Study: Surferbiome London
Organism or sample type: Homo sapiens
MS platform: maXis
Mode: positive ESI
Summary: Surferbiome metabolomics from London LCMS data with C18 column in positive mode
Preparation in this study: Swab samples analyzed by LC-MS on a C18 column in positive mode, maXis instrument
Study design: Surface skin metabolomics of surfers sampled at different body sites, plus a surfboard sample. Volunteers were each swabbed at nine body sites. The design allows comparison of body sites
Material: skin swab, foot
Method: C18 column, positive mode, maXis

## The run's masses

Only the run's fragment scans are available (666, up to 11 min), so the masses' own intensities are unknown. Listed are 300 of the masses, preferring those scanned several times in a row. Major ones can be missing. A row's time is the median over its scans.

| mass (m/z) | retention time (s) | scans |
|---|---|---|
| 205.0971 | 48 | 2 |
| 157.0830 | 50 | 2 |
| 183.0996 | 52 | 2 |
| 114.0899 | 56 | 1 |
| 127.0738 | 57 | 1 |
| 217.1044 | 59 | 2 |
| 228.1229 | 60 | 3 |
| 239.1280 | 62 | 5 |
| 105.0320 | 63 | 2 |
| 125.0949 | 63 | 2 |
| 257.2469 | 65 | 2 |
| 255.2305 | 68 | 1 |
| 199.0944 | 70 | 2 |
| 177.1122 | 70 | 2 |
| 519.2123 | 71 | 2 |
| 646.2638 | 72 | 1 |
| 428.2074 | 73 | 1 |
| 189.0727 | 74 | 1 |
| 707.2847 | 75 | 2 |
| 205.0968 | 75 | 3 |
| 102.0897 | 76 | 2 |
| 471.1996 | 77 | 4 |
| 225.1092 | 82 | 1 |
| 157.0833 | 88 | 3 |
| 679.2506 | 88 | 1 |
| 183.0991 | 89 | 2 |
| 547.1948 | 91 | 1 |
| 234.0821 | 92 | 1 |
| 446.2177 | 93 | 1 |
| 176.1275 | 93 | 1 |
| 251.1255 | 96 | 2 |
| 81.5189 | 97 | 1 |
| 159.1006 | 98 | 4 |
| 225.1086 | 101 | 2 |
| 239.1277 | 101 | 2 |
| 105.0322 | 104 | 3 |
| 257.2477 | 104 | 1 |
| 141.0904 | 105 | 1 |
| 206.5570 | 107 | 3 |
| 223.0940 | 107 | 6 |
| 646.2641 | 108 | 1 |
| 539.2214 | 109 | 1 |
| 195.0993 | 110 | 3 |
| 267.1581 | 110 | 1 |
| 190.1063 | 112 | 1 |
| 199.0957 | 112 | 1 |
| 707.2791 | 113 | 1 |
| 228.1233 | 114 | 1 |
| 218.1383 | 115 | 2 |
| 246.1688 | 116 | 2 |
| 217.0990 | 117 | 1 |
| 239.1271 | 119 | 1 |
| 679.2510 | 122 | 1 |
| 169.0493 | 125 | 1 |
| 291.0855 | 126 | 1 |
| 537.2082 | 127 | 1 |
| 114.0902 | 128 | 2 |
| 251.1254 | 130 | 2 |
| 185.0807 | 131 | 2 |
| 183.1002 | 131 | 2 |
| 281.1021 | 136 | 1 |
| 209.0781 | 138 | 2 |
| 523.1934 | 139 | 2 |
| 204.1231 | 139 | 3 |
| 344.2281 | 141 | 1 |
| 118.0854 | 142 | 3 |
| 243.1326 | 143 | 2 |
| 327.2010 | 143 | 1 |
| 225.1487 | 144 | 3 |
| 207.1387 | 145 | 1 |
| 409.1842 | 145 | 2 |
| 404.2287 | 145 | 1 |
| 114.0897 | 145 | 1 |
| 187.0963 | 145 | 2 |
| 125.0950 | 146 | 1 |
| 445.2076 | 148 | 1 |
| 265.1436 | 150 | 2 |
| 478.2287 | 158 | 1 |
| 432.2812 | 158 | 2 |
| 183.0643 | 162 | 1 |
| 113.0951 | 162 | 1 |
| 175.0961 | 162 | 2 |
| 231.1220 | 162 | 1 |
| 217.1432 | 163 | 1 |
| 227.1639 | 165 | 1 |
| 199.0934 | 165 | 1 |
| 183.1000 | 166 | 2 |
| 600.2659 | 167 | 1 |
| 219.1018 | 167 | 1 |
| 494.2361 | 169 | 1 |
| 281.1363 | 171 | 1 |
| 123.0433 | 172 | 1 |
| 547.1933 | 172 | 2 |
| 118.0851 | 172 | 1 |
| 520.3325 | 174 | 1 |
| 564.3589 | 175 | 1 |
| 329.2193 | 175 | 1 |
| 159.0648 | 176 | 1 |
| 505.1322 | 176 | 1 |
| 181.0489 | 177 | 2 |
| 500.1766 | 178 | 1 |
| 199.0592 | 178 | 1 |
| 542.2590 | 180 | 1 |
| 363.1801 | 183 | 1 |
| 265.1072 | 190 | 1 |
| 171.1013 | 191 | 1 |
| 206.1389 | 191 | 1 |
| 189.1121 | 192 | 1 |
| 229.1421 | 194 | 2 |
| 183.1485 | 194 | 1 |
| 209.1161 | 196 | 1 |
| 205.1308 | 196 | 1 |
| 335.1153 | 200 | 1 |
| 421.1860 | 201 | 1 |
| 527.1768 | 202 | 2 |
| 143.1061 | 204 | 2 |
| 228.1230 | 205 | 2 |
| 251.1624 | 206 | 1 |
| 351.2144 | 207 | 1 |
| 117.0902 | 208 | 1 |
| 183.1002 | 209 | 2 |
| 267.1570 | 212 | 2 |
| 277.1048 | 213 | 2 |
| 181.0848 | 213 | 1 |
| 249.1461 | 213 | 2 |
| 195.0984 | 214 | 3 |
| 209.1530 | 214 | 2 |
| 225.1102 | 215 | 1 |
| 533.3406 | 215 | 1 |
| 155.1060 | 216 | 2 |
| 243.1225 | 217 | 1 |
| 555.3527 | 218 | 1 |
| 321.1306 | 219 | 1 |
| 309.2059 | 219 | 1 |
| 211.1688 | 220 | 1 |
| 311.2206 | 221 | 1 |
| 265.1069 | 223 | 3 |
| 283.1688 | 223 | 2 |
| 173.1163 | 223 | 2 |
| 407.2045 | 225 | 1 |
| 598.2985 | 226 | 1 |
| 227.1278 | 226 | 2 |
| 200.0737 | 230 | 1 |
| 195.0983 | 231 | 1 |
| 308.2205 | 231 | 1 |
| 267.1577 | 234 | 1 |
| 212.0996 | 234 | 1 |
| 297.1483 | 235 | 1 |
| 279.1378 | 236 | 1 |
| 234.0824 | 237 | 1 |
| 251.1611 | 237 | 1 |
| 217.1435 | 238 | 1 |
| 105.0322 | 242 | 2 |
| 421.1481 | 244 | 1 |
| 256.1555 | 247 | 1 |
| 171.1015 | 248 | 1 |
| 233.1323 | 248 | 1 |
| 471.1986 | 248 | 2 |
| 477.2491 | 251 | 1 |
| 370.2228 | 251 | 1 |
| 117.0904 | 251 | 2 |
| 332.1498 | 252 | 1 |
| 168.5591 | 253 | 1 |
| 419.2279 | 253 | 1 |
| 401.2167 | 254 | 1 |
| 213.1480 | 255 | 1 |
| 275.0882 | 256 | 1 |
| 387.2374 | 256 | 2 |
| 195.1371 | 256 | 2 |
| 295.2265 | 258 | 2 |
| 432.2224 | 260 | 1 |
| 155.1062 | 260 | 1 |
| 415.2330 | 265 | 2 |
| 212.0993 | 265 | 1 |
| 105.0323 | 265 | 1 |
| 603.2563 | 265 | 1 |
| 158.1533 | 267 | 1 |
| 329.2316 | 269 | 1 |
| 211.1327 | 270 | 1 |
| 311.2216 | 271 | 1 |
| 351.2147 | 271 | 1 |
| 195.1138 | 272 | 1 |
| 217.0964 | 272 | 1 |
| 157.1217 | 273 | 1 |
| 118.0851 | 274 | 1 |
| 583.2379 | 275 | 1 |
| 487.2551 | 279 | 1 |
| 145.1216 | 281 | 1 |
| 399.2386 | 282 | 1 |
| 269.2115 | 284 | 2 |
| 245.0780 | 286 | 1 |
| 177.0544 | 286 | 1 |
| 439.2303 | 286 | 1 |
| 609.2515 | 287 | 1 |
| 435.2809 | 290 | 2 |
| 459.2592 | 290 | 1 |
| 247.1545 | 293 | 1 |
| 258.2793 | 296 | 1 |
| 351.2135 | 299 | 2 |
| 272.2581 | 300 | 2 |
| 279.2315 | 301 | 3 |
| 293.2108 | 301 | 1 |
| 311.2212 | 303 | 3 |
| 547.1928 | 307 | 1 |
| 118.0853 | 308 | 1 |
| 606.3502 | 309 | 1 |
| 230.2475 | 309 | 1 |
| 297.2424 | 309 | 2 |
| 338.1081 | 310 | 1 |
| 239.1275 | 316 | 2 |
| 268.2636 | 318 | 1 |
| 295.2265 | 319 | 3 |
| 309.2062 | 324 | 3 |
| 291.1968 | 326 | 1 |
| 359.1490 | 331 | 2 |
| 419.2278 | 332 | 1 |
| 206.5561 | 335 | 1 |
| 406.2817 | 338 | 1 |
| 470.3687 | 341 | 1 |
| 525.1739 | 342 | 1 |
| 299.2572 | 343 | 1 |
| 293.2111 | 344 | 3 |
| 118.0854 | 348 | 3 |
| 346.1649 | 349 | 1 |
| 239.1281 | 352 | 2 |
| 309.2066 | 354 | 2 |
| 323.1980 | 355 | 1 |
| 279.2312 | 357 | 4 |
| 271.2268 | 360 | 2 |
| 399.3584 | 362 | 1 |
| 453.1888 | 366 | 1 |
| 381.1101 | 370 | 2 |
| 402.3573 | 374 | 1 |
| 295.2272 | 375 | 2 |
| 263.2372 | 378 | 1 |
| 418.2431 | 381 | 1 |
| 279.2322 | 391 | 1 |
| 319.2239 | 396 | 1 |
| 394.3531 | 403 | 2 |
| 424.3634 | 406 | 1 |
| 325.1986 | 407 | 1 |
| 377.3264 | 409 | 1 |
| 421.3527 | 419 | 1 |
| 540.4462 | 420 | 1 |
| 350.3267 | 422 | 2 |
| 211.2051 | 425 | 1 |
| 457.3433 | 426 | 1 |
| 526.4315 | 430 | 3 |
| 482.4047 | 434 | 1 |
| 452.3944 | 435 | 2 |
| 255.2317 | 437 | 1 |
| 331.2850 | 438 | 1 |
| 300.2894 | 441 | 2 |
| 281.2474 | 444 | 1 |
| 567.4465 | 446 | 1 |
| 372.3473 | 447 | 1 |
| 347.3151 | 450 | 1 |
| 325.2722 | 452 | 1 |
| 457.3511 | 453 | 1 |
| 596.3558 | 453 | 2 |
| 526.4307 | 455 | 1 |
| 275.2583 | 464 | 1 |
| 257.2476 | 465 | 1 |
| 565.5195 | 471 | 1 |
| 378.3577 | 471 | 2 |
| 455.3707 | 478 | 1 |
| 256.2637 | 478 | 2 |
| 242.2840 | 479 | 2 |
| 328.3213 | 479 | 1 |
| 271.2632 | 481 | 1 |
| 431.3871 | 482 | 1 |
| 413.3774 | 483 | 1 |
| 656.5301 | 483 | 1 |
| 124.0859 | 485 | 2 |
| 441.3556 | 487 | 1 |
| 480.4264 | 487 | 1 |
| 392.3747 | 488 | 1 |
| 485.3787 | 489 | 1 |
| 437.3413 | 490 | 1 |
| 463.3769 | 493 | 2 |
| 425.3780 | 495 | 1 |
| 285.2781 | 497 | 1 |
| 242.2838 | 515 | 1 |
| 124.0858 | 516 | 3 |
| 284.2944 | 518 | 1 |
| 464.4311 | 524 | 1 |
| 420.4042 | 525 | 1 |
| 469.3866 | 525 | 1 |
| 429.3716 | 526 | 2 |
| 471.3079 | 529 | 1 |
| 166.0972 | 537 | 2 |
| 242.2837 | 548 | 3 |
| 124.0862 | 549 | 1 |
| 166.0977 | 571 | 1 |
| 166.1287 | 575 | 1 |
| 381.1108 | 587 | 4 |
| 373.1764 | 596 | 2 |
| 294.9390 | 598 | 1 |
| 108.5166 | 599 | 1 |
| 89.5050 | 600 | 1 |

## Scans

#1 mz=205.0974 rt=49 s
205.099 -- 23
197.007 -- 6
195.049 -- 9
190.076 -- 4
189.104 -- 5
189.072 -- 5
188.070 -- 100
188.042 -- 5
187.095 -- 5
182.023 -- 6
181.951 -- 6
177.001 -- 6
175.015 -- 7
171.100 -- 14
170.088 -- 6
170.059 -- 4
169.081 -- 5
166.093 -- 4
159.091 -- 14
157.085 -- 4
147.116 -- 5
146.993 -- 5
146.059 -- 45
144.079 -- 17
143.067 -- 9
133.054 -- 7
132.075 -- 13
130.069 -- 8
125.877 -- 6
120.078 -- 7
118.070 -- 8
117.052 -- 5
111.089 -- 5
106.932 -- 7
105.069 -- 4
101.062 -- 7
Likely formula C11H12N2O2 ([M+H]+, ion C11H13N2O2+).
Peak assignments:
- 144.079 C10H10N+ (loss of CH3NO2)
- 146.059 C9H8NO+ (loss of C2H5NO)
- 159.091 C10H11N2+ (loss of CH2O2)
- 170.059 C11H8NO+ (loss of H2O + NH3)
- 188.070 C11H10NO2+ (loss of NH3)
Possible structures for C11H12N2O2 [M+H]+ (probability):
- 2-(1H-indol-3-ylmethylamino)acetic acid, O=C(O)CNCc1c[nH]c2ccccc12 0.43
- Tryptophan, NC(Cc1c[nH]c2ccccc12)C(=O)O 0.16
- not listed 0.41

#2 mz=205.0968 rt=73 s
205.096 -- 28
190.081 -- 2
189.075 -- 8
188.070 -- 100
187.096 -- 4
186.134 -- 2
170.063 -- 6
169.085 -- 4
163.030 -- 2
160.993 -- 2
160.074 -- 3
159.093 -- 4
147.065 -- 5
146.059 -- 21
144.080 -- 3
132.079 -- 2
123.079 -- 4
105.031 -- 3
Likely formula C11H12N2O2 ([M+H]+, ion C11H13N2O2+). This scan alone may not settle the call.
Peak assignments:
- 146.059 C9H8NO+ (loss of C2H5NO)
- 188.070 C11H10NO2+ (loss of NH3)
- 205.096 C11H13N2O2+ precursor
Possible structures for C11H12N2O2 [M+H]+ (probability):
- 2-(1H-indol-3-ylmethylamino)acetic acid, O=C(O)CNCc1c[nH]c2ccccc12 0.13
- Tryptophan, NC(Cc1c[nH]c2ccccc12)C(=O)O 0.10
- not listed 0.77

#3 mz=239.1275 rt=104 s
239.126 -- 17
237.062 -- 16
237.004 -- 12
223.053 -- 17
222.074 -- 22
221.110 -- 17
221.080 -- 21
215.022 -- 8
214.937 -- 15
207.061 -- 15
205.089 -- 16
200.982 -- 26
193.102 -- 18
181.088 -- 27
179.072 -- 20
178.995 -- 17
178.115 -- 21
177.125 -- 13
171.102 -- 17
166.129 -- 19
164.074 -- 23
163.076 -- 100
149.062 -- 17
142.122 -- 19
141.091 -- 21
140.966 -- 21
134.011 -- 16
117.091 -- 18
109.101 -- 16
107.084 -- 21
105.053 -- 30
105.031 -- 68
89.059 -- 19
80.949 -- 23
Likely formula C13H18O4 ([M+H]+, ion C13H19O4+). Some main peaks are unassigned, so the spectrum may be mixed.

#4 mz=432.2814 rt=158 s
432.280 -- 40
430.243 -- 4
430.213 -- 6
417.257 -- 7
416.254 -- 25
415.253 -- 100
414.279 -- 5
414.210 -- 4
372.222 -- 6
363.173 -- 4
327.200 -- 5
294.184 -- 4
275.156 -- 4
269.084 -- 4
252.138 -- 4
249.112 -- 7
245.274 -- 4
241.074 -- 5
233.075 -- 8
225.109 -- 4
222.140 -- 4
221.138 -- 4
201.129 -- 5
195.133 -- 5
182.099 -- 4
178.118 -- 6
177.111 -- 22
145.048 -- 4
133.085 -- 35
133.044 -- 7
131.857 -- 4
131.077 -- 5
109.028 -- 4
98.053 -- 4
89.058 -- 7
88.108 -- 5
Likely Nonaethylene glycol, OCCOCCOCCOCCOCCOCCOCCOCCOCCO (C18H38O10, [M+NH4]+). Class: Organooxygen compounds. This scan alone may not settle the call.
Peak assignments:
- 89.058 C4H9O2+ (piece *CCOCCO)
- 133.085 C6H13O3+ (piece *CCOCCOCCO)
- 177.111 C8H17O4+ (piece *CCOCCOCCOCCO)
- 221.138 C10H21O5+ (piece *CCOCCOCCOCCOCCO)
- 327.200 C14H31O8+ (piece *OCCOCCOCCOCCOCCOCCOCCO)
- 372.222 C15H34NO9+ (loss of C3H8O)
- 415.253 C18H39O10+ (loss of NH3)
- 432.280 C18H42NO10+ precursor
Possible structures for C18H38O10 [M+NH4]+ (probability):
- Nonaethylene glycol, OCCOCCOCCOCCOCCOCCOCCOCCOCCO 0.77
- not listed 0.23

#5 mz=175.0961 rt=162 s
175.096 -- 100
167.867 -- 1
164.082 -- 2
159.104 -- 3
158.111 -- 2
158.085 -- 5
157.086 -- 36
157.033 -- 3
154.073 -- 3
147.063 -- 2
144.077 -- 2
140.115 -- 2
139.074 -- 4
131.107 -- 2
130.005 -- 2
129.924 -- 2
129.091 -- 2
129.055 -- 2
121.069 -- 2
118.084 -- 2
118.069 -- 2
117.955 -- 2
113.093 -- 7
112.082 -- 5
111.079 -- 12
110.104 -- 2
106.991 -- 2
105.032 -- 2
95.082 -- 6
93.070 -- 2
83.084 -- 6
Likely formula C8H14O4 ([M+H]+, ion C8H15O4+).
Peak assignments:
- 93.070 C7H9+
- 105.032 C7H5O+
- 111.079 C7H11O+ (loss of CH2O2 + H2O)
- 129.055 C6H9O3+ (loss of C2H6O)
- 129.091 C7H13O2+ (loss of CH2O2)
- 131.107 C7H15O2+ (loss of CO2)
- 139.074 C8H11O2+ (loss of 2 H2O)
- 157.086 C8H13O3+ (loss of H2O)
- 175.096 C8H15O4+ precursor

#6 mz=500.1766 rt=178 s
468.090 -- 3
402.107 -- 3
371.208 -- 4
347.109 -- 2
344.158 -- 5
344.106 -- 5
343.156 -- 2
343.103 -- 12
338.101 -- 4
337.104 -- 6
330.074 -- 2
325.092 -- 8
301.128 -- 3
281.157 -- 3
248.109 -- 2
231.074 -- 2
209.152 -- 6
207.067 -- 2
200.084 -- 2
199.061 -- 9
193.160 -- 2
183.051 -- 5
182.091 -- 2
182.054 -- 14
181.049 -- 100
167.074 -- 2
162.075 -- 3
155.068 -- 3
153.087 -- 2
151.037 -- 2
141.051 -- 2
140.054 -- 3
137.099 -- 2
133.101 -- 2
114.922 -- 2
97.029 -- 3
Likely formula C22H26O12 ([M+NH4]+, ion C22H30NO12+). Class: Tannins.
Peak assignments:
- 181.049 C9H9O4+
- 199.061 C9H11O5+
- 209.152 C13H21O2+
- 325.092 C15H17O8+ (loss of C7H13NO4)
- 337.104 C20H17O5+
Possible structures for C22H26O12 [M+NH4]+ (probability):
- 4-Hydroxy-2-methoxyphenol 1-O-(6-O-syringoyl)glucoside, COc1cc(O)ccc1OC1OC(COC(=O)c2cc(OC)c(O)c(OC)c2)C(O)C(O)C1O 0.23
- COc1cc(OC2OC(COC(=O)c3cc(OC)c(O)c(OC)c3)C(O)C(O)C2O)ccc1O 0.12
- not listed 0.65

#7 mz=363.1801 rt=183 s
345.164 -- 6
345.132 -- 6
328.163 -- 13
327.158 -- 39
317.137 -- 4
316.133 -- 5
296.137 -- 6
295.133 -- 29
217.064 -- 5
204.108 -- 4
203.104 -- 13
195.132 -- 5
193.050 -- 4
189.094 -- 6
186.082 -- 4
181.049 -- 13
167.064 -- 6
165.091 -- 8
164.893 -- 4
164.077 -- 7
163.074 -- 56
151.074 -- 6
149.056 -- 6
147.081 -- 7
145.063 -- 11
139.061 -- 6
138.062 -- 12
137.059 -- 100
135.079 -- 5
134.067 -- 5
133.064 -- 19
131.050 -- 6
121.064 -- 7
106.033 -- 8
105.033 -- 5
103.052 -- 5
Likely Secoisolariciresinol, COc1cc(CC(CO)C(CO)Cc2ccc(O)c(OC)c2)ccc1O (C20H26O6, [M+H]+). Class: Dibenzylbutane lignans.
Peak assignments:
- 105.033 C7H5O+
- 121.064 C8H9O+
- 133.064 C9H9O+
- 135.079 C9H11O+
- 137.059 C8H9O2+ (piece *Cc1ccc(O)c(OC)c1)
- 151.074 C9H11O2+
- 163.074 C10H11O2+
- 165.091 C10H13O2+ (loss of C10H14O4)
- 181.049 C9H9O4+ (loss of C11H18O2)
- 193.050 C10H9O4+ (loss of C10H18O2)
- 295.133 C19H19O3+
- 317.137 C18H21O5+ (loss of C2H6O)
- 327.158 C20H23O4+ (loss of 2 H2O)
Possible structures for C20H26O6 [M+H]+ (probability):
- Secoisolariciresinol, COc1cc(CC(CO)C(CO)Cc2ccc(O)c(OC)c2)ccc1O 0.86
- not listed 0.14

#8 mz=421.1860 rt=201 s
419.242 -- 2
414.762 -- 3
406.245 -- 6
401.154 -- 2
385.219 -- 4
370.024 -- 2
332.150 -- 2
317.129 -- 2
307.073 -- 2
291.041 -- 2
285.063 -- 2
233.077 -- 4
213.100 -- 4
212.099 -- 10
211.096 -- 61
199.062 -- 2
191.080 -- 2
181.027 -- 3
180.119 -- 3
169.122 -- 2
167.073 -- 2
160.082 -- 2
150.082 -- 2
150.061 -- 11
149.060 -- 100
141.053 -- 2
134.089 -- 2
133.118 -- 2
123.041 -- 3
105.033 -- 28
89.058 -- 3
Likely 2-(2-Hydroxyethoxy)ethyl benzoate, O=C(OCCOCCO)c1ccccc1 (C11H14O4, [2M+H]+). Class: Benzene and substituted derivatives. This ion alone may not settle the call.
Peak assignments:
- 105.033 C7H5O+ benzoyl
- 149.060 C9H9O2+ (piece *CCOC(=O)c1ccccc1)
- 211.096 C11H15O4+

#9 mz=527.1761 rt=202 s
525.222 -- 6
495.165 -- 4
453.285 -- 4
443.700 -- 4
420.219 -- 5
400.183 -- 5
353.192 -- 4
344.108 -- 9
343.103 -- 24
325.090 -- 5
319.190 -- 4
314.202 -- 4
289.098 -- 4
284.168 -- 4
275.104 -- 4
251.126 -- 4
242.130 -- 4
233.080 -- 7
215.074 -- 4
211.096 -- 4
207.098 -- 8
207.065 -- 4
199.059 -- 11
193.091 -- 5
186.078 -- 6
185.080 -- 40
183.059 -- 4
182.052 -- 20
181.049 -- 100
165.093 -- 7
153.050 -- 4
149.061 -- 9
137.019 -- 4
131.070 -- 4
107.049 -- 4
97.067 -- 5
Likely formula C24H30O13 ([M+H]+, ion C24H31O13+).
Peak assignments:
- 107.049 C7H7O+
- 181.049 C9H9O4+
- 185.080 C9H13O4+
- 199.059 C9H11O5+
- 207.065 C11H11O4+
- 211.096 C11H15O4+
- 233.080 C13H13O4+
- 319.190 C19H27O4+
- 325.090 C15H17O8+
- 343.103 C15H19O9+ (loss of C9H12O4)
Possible structures for C24H30O13 [M+H]+ (probability):
- COc1cc(C(=O)OCC2OC(Oc3cc(OC)c(OC)c(OC)c3)C(O)C(O)C2O)cc(OC)c1O 0.19
- COc1cc(OC)c(OC2OC(COC(=O)c3cc(OC)c(O)c(OC)c3)C(O)C(O)C2O)c(OC)c1 (in silico) 0.03
- not listed 0.78

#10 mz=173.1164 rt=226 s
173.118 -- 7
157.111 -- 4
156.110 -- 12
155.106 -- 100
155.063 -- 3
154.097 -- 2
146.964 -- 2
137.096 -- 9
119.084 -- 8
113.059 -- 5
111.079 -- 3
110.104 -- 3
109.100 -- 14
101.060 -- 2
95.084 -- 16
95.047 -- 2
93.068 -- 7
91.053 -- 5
Likely formula C9H16O3 ([M+H]+, ion C9H17O3+).
Peak assignments:
- 91.053 C7H7+
- 95.084 C7H11+ (loss of C2H6O3)
- 109.100 C8H13+ (loss of CH2O2 + H2O)
- 113.059 C6H9O2+ (loss of C3H8O)
- 137.096 C9H13O+ (loss of 2 H2O)
- 155.106 C9H15O2+ (loss of H2O)
- 173.118 C9H17O3+ precursor
Possible structures for C9H16O3 [M+H]+ (probability):
- 4-oxononanoic acid, CCCCCC(=O)CCC(=O)O 0.20
- 6-(2-hydroxybutyl)oxan-2-one, CCC(O)CC1CCCC(=O)O1 0.06
- not listed 0.74

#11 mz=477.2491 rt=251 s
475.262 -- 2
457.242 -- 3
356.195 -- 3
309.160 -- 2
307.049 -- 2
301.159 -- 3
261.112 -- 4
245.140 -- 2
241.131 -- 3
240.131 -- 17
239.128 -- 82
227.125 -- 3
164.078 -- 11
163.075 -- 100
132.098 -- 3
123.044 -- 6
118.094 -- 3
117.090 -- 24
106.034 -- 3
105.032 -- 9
Likely formula C13H18O4 ([2M+H]+, ion C26H37O8+). Class: Benzene and substituted derivatives. This ion alone may not settle the call.
Peak assignments:
- 105.032 C7H5O+
- 117.090 C6H13O2+
- 123.044 C7H7O2+
- 163.075 C10H11O2+

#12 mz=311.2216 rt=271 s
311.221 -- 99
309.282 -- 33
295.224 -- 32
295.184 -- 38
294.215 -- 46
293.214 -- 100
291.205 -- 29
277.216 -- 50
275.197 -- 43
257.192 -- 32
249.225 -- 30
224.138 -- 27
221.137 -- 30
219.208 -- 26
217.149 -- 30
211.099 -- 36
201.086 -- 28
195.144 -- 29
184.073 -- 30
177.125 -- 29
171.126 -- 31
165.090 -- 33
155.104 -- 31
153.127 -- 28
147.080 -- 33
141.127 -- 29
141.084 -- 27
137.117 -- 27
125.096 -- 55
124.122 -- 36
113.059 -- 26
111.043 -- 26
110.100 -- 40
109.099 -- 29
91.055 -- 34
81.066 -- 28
Likely formula C18H30O4 ([M+H]+, ion C18H31O4+). Some main peaks are unassigned, so the spectrum may be mixed.

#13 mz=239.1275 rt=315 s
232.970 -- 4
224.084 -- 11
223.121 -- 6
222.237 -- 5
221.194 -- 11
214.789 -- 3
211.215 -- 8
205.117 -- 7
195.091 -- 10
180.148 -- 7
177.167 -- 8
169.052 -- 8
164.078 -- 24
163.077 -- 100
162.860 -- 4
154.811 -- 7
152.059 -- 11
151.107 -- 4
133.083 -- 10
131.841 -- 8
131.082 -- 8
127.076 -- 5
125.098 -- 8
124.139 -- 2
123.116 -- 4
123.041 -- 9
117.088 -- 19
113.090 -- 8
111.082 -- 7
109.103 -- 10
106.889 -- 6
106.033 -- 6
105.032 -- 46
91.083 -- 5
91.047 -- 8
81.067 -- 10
Likely formula C13H18O4 ([M+H]+, ion C13H19O4+).

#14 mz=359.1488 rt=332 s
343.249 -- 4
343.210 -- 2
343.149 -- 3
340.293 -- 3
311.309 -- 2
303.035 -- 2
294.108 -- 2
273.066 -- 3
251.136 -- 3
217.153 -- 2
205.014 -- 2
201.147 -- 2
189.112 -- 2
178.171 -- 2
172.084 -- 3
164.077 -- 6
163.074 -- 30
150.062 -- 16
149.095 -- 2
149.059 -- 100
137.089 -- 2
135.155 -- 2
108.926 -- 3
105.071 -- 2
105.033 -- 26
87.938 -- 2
Likely formula C20H22O6 ([M+H]+, ion C20H23O6+). This scan alone may not settle the call.
Peak assignments:
- 105.033 C7H5O+
- 149.059 C9H9O2+
- 163.074 C10H11O2+ (loss of C10H12O4)
Possible structures for C20H22O6 [M+H]+ (probability):
- Triethylene glycol dibenzoate, O=C(OCCOCCOCCOC(=O)c1ccccc1)c1ccccc1 0.31
- not listed 0.69

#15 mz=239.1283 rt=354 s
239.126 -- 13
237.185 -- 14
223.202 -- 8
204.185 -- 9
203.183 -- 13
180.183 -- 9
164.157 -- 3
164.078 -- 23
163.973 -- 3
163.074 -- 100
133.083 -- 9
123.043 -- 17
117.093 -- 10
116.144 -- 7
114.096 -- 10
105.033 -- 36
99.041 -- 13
Likely formula C13H18O4 ([M+H]+, ion C13H19O4+). Class: Benzene and substituted derivatives. This scan alone may not settle the call.
Peak assignments:
- 105.033 C7H5O+ (loss of C6H14O3)
- 123.043 C7H7O2+ (loss of C6H12O2)
- 163.074 C10H11O2+ (loss of C3H8O2)
- 239.126 C13H19O4+ precursor

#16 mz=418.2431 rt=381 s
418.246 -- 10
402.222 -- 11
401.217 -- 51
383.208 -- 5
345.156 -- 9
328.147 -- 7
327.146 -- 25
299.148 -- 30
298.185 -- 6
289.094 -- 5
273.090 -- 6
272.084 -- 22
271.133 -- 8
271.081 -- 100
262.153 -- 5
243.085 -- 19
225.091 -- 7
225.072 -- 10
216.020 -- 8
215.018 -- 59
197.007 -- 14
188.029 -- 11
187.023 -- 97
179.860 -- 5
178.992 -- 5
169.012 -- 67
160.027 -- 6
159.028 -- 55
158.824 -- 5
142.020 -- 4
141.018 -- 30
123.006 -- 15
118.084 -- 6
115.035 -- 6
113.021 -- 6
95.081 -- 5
Likely formula C20H32O8 ([M+NH4]+, ion C20H36NO8+). Class: Carboxylic acids and derivatives.
Peak assignments:
- 141.018 C6H5O4+
- 159.028 C6H7O5+
- 169.012 C7H5O5+
- 187.023 C7H7O6+
- 197.007 C8H5O6+
- 215.018 C8H7O7+
- 225.091 C15H13O2+
- 243.085 C11H15O6+ (loss of C9H21NO2)
- 271.133 C17H19O3+
- 298.185 C12H28NO7+ (loss of C8H8O)
- 299.148 C15H23O6+ (loss of C5H13NO2)
- 401.217 C20H33O8+ (loss of NH3)
- 418.246 C20H36NO8+ precursor

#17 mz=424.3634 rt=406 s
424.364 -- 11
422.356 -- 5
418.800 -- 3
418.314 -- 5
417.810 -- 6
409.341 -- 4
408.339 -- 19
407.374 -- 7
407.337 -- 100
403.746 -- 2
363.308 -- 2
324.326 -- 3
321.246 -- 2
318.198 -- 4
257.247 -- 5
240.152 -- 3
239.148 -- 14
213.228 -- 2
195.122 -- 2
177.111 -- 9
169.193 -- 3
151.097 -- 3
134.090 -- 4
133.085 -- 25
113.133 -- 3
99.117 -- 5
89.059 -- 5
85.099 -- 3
[M+NH4]+ of C22H46O6; probably Laureth-5, CCCCCCCCCCCCOCCOCCOCCOCCOCCO or a near isomer. Class: Organooxygen compounds.
Peak assignments:
- 99.117 C7H15+
- 239.148 C10H23O6+ (loss of C12H27N)
- 407.337 C22H47O6+ (loss of NH3)
- 424.364 C22H50NO6+ precursor

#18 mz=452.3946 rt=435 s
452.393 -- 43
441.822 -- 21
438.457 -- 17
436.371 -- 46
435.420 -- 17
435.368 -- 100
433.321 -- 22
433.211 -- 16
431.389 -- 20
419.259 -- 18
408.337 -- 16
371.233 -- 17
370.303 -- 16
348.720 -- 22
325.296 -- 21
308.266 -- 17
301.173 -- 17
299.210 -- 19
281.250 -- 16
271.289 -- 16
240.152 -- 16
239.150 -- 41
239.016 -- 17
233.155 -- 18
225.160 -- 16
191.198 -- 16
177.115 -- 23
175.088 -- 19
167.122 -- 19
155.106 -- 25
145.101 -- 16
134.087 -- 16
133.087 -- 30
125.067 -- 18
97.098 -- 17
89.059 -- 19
Likely formula C24H50O6 ([M+NH4]+, ion C24H54NO6+). Some main peaks are unassigned, so the spectrum may be mixed.

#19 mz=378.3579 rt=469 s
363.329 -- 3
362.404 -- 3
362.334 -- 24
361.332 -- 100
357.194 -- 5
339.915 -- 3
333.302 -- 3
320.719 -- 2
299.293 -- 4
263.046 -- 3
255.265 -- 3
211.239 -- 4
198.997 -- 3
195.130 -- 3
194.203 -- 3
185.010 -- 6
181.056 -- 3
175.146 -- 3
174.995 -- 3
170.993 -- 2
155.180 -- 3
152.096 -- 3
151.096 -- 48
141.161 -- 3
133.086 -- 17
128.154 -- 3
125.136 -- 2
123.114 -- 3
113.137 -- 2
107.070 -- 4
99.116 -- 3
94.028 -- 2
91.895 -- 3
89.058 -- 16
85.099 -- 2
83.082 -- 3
[M+NH4]+ of C21H44O4; a weak lead is 2-[2-(2-pentadecoxyethoxy)ethoxy]ethanol, CCCCCCCCCCCCCCCOCCOCCOCCO or something close to it. Class: Organooxygen compounds.
Peak assignments:
- 107.070 C4H11O3+
- 151.096 C6H15O4+
- 361.332 C21H45O4+ (loss of NH3)

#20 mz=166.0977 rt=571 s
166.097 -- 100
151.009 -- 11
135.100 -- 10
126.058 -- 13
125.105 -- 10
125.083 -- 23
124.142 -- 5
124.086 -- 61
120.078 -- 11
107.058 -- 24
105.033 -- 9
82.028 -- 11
Likely formula C8H11N3O ([M+H]+, ion C8H12N3O+). This scan alone may not settle the call.
Peak assignments:
- 82.028 C4H4NO+ (loss of C4H8N2)
- 105.033 C7H5O+ (loss of CH7N3)
- 124.086 C6H10N3+ (loss of C2H2O)
- 166.097 C8H12N3O+ precursor
Possible structures for C8H11N3O [M+H]+ (probability):
- N-(2,4-diaminophenyl)acetamide, CC(=O)Nc1ccc(N)cc1N 0.10
- not listed 0.90

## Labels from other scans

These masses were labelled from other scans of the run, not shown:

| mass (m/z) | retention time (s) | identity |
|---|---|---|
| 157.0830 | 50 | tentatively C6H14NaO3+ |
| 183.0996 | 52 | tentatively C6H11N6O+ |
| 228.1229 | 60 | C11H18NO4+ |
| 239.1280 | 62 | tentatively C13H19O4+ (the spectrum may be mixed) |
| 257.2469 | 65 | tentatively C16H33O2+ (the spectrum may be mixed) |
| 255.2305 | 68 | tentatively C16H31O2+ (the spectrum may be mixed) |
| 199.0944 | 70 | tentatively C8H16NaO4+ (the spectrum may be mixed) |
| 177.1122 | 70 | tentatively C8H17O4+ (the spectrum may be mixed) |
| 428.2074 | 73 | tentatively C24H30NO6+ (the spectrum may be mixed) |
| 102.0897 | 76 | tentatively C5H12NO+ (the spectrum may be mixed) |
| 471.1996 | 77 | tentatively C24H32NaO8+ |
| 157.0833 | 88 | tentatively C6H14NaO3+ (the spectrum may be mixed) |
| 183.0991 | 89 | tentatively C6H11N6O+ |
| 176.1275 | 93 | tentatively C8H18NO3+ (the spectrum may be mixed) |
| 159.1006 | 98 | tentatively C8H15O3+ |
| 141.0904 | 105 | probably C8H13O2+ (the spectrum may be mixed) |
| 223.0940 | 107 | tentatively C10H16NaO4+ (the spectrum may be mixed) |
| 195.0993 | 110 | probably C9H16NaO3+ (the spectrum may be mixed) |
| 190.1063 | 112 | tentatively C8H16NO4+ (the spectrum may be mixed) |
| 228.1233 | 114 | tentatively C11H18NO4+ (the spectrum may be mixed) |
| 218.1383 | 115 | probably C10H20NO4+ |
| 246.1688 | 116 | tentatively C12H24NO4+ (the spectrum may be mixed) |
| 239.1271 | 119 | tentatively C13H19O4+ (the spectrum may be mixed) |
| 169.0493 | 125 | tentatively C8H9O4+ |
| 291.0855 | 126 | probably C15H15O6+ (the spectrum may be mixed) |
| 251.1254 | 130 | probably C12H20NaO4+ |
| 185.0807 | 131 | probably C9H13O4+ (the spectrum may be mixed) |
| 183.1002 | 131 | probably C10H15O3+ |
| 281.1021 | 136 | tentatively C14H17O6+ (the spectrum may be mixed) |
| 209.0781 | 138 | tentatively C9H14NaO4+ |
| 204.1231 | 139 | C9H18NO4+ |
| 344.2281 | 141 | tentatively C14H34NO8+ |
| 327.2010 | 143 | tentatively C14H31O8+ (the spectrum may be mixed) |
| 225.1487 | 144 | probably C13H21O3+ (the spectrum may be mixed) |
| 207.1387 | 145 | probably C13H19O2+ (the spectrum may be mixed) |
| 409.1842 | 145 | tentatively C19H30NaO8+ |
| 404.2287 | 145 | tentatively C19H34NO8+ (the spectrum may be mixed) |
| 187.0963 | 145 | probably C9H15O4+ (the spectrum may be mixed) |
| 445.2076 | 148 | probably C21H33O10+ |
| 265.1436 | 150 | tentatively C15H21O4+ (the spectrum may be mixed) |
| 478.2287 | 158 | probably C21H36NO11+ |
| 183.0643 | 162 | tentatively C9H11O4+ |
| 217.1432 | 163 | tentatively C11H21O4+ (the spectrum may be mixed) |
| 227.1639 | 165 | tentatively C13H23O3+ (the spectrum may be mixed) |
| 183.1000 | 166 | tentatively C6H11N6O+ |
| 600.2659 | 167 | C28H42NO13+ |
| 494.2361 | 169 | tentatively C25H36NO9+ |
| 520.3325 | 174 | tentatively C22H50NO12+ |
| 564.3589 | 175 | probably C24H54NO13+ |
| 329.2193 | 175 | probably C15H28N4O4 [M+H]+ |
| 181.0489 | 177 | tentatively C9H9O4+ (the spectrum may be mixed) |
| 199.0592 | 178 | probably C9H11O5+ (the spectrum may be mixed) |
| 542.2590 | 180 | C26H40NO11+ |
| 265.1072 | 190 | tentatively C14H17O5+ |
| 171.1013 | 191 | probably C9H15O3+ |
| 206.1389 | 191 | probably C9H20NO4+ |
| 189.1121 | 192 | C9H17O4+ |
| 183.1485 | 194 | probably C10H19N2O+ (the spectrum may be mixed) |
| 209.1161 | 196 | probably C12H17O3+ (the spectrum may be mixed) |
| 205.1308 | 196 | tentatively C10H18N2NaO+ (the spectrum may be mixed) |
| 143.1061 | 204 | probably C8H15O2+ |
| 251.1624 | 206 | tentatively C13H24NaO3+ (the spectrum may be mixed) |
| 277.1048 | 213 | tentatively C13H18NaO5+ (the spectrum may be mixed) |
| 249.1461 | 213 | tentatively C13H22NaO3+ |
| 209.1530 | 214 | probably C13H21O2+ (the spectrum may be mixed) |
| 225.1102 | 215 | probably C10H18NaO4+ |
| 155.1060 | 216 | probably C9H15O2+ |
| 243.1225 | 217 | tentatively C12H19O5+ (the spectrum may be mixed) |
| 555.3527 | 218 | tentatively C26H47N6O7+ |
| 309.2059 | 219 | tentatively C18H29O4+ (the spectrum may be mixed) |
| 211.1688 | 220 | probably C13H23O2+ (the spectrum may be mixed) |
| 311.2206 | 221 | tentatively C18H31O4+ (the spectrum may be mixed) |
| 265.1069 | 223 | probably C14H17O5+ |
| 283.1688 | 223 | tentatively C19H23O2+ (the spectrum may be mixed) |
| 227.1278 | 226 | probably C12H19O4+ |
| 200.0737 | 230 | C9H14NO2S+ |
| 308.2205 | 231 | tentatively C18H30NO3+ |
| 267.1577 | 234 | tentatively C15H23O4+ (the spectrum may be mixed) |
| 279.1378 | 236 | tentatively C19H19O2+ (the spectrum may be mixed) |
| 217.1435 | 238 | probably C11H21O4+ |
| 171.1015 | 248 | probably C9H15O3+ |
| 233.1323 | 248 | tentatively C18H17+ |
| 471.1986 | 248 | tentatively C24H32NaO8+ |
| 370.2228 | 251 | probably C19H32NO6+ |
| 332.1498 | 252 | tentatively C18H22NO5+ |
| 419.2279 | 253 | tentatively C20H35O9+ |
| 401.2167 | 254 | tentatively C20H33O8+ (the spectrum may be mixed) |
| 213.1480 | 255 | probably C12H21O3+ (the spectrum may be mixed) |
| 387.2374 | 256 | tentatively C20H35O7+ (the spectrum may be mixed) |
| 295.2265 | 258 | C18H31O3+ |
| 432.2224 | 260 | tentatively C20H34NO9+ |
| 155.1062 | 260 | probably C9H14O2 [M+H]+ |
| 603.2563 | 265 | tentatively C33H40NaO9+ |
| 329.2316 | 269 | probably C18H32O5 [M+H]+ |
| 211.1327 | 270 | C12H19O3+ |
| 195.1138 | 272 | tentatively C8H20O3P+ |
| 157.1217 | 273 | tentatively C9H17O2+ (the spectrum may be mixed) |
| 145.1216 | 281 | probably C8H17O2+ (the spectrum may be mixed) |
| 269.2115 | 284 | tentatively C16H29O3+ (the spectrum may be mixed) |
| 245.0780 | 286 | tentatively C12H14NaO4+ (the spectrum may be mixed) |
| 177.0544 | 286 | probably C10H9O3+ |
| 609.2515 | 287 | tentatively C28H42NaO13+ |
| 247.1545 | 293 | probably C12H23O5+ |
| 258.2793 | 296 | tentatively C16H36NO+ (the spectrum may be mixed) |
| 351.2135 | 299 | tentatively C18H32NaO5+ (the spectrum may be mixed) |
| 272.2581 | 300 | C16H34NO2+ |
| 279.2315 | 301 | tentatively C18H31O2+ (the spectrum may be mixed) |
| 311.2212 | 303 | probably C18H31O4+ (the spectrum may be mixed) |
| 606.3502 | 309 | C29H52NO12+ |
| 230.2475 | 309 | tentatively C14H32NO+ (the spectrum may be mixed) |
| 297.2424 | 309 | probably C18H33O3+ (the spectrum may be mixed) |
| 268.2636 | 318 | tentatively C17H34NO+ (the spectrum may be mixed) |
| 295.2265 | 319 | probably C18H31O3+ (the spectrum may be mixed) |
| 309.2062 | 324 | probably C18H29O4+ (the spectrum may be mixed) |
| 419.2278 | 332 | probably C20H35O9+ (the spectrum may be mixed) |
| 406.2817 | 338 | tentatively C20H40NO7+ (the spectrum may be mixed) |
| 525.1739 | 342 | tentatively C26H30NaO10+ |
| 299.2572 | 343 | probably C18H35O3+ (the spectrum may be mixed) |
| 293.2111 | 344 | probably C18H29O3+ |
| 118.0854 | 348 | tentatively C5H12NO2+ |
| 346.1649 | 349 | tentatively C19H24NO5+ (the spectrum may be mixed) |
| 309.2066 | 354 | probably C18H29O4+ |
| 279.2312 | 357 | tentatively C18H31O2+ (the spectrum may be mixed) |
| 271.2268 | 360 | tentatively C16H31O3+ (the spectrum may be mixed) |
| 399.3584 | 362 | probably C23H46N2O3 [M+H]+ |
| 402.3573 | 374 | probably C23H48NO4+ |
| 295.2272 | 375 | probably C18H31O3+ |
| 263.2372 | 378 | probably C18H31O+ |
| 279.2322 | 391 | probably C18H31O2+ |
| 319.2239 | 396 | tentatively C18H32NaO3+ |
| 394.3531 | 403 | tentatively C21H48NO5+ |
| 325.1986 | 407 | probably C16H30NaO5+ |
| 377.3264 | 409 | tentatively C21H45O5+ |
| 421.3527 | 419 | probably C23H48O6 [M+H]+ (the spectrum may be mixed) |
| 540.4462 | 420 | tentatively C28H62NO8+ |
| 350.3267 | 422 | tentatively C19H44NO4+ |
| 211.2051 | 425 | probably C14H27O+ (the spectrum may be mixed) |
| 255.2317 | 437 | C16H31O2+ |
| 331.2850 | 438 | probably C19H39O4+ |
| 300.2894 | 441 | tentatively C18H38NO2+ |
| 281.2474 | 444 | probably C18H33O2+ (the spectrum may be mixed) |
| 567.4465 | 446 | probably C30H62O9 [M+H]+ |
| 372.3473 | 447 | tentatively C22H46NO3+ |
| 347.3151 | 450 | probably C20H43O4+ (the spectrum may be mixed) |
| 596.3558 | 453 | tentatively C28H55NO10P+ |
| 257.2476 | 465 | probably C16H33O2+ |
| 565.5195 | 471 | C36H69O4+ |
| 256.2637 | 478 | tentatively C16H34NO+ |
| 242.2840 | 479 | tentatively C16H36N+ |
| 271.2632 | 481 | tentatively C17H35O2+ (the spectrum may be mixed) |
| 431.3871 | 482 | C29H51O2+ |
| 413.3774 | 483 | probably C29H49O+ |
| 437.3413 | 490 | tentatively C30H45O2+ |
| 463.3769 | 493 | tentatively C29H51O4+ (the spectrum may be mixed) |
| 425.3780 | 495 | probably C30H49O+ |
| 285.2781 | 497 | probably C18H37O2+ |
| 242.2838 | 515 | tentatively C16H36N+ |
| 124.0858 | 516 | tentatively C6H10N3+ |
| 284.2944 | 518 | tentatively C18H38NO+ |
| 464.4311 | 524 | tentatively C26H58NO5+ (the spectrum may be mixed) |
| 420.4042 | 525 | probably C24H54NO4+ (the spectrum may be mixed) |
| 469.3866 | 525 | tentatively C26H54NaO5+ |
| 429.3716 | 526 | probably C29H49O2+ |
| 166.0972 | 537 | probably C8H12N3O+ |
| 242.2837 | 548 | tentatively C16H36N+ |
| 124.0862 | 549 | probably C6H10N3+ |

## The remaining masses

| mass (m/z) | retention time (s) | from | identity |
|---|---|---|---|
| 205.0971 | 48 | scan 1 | probably C11H12N2O2 [M+H]+ |
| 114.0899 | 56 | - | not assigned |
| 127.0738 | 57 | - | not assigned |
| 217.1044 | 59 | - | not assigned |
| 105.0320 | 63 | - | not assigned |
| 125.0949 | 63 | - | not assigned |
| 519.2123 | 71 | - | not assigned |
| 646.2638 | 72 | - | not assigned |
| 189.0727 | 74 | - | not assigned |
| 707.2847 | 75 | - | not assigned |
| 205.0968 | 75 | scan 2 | probably C11H12N2O2 [M+H]+ |
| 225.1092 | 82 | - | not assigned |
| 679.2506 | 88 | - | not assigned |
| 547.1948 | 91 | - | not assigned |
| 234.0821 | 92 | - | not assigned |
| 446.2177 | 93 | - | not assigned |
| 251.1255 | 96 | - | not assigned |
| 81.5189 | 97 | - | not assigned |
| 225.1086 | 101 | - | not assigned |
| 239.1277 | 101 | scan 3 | probably C13H18O4 [M+H]+ (the spectrum may be mixed) |
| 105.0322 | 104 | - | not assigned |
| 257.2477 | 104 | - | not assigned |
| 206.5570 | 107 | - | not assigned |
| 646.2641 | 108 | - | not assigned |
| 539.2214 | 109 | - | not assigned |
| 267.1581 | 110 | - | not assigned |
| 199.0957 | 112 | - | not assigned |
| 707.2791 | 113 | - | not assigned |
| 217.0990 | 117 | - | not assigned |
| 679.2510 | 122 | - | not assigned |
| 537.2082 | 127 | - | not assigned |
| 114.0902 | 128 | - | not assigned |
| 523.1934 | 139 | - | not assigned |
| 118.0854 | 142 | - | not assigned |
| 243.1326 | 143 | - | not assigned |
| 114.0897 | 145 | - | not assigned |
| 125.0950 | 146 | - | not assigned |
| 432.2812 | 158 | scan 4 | likely Nonaethylene glycol, C18H38O10 [M+NH4]+, usually a lab contaminant |
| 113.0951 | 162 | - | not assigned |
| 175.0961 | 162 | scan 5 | probably C8H14O4 [M+H]+ |
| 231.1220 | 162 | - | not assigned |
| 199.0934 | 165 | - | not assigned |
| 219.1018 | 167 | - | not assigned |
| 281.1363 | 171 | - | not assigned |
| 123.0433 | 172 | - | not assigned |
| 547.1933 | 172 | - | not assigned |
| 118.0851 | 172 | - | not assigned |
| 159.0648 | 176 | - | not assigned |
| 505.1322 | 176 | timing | probably [M+Na]+ of the molecule that gives 500.1766 (C22H26O12) |
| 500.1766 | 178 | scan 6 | probably C22H26O12 [M+NH4]+ |
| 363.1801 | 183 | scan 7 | likely Secoisolariciresinol, C20H26O6 [M+H]+ |
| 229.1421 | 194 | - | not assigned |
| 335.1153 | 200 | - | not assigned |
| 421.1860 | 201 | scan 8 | likely 2-(2-Hydroxyethoxy)ethyl benzoate, C11H14O4 [2M+H]+, usually a lab contaminant |
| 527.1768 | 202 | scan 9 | probably C24H30O13 [M+H]+ |
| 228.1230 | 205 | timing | probably [M+NH4]+ of the molecule that gives 421.1860 (likely 2-(2-Hydroxyethoxy)ethyl benzoate), usually a lab contaminant |
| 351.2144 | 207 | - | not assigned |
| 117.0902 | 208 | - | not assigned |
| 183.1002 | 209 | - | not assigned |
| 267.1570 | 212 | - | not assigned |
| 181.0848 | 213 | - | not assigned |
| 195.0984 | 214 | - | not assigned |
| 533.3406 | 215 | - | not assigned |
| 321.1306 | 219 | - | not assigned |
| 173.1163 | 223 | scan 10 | probably C9H16O3 [M+H]+ |
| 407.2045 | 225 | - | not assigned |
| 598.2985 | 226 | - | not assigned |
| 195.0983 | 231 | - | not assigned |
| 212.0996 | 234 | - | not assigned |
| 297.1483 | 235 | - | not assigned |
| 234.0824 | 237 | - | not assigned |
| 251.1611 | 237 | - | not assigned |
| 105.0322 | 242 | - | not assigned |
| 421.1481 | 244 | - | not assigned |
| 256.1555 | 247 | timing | probably [M+NH4]+ of the molecule that gives 477.2491 (C13H18O4) |
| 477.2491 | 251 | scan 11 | probably C13H18O4 [2M+H]+ |
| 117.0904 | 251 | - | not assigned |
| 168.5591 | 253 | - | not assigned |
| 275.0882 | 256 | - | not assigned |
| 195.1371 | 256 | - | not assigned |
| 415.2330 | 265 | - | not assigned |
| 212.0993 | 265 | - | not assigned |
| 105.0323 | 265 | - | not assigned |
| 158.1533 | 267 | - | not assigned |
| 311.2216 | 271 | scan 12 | probably C18H30O4 [M+H]+ (the spectrum may be mixed) |
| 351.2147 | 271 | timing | probably [M+Na]+ of the molecule that gives 329.2316 (C18H32O5) |
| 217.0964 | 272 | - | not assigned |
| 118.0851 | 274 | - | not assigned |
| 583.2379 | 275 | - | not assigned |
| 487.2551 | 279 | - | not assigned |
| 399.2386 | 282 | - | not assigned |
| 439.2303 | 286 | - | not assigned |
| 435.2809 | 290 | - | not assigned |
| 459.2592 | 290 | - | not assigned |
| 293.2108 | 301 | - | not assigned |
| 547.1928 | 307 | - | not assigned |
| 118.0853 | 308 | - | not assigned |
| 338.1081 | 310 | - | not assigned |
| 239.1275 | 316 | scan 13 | probably C13H18O4 [M+H]+ |
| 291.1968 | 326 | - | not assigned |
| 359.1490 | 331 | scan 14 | probably C20H22O6 [M+H]+ |
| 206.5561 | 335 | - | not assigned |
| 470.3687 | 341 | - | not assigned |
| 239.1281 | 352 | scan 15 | probably C13H18O4 [M+H]+ |
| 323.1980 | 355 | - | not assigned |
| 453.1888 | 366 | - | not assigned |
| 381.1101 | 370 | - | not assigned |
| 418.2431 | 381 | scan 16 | probably C20H32O8 [M+NH4]+ |
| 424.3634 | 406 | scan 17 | likely Laureth-5 or an isomer, C22H46O6 [M+NH4]+, usually a lab contaminant |
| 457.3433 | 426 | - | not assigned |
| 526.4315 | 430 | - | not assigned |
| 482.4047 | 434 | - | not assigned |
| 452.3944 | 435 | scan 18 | probably C24H50O6 [M+NH4]+ (the spectrum may be mixed) |
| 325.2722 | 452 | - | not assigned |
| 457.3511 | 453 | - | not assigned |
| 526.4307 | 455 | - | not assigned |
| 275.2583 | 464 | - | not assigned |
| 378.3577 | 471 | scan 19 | tentatively 2-[2-(2-pentadecoxyethoxy)ethoxy]ethanol or an isomer, C21H44O4 [M+NH4]+, usually a lab contaminant |
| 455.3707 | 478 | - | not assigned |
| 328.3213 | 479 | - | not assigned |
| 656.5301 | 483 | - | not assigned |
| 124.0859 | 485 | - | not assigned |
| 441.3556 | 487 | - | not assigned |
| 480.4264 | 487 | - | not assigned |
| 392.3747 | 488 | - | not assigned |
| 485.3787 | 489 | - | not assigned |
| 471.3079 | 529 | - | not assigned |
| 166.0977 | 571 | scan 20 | probably C8H11N3O [M+H]+ |
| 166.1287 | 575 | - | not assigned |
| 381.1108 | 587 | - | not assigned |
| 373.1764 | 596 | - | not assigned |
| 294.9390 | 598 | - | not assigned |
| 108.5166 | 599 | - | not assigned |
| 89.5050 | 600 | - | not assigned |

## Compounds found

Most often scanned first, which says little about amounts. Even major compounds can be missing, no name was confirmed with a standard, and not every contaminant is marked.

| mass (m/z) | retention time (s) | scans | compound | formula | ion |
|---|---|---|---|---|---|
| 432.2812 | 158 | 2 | likely Nonaethylene glycol, usually a lab contaminant | C18H38O10 | [M+NH4]+ |
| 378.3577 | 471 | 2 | tentatively 2-[2-(2-pentadecoxyethoxy)ethoxy]ethanol or an isomer, usually a lab contaminant | C21H44O4 | [M+NH4]+ |
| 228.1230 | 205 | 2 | likely 2-(2-Hydroxyethoxy)ethyl benzoate, usually a lab contaminant | C11H14O4 | probably [M+NH4]+ |
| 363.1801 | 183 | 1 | likely Secoisolariciresinol | C20H26O6 | [M+H]+ |
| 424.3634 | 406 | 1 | likely Laureth-5 or an isomer, usually a lab contaminant | C22H46O6 | [M+NH4]+ |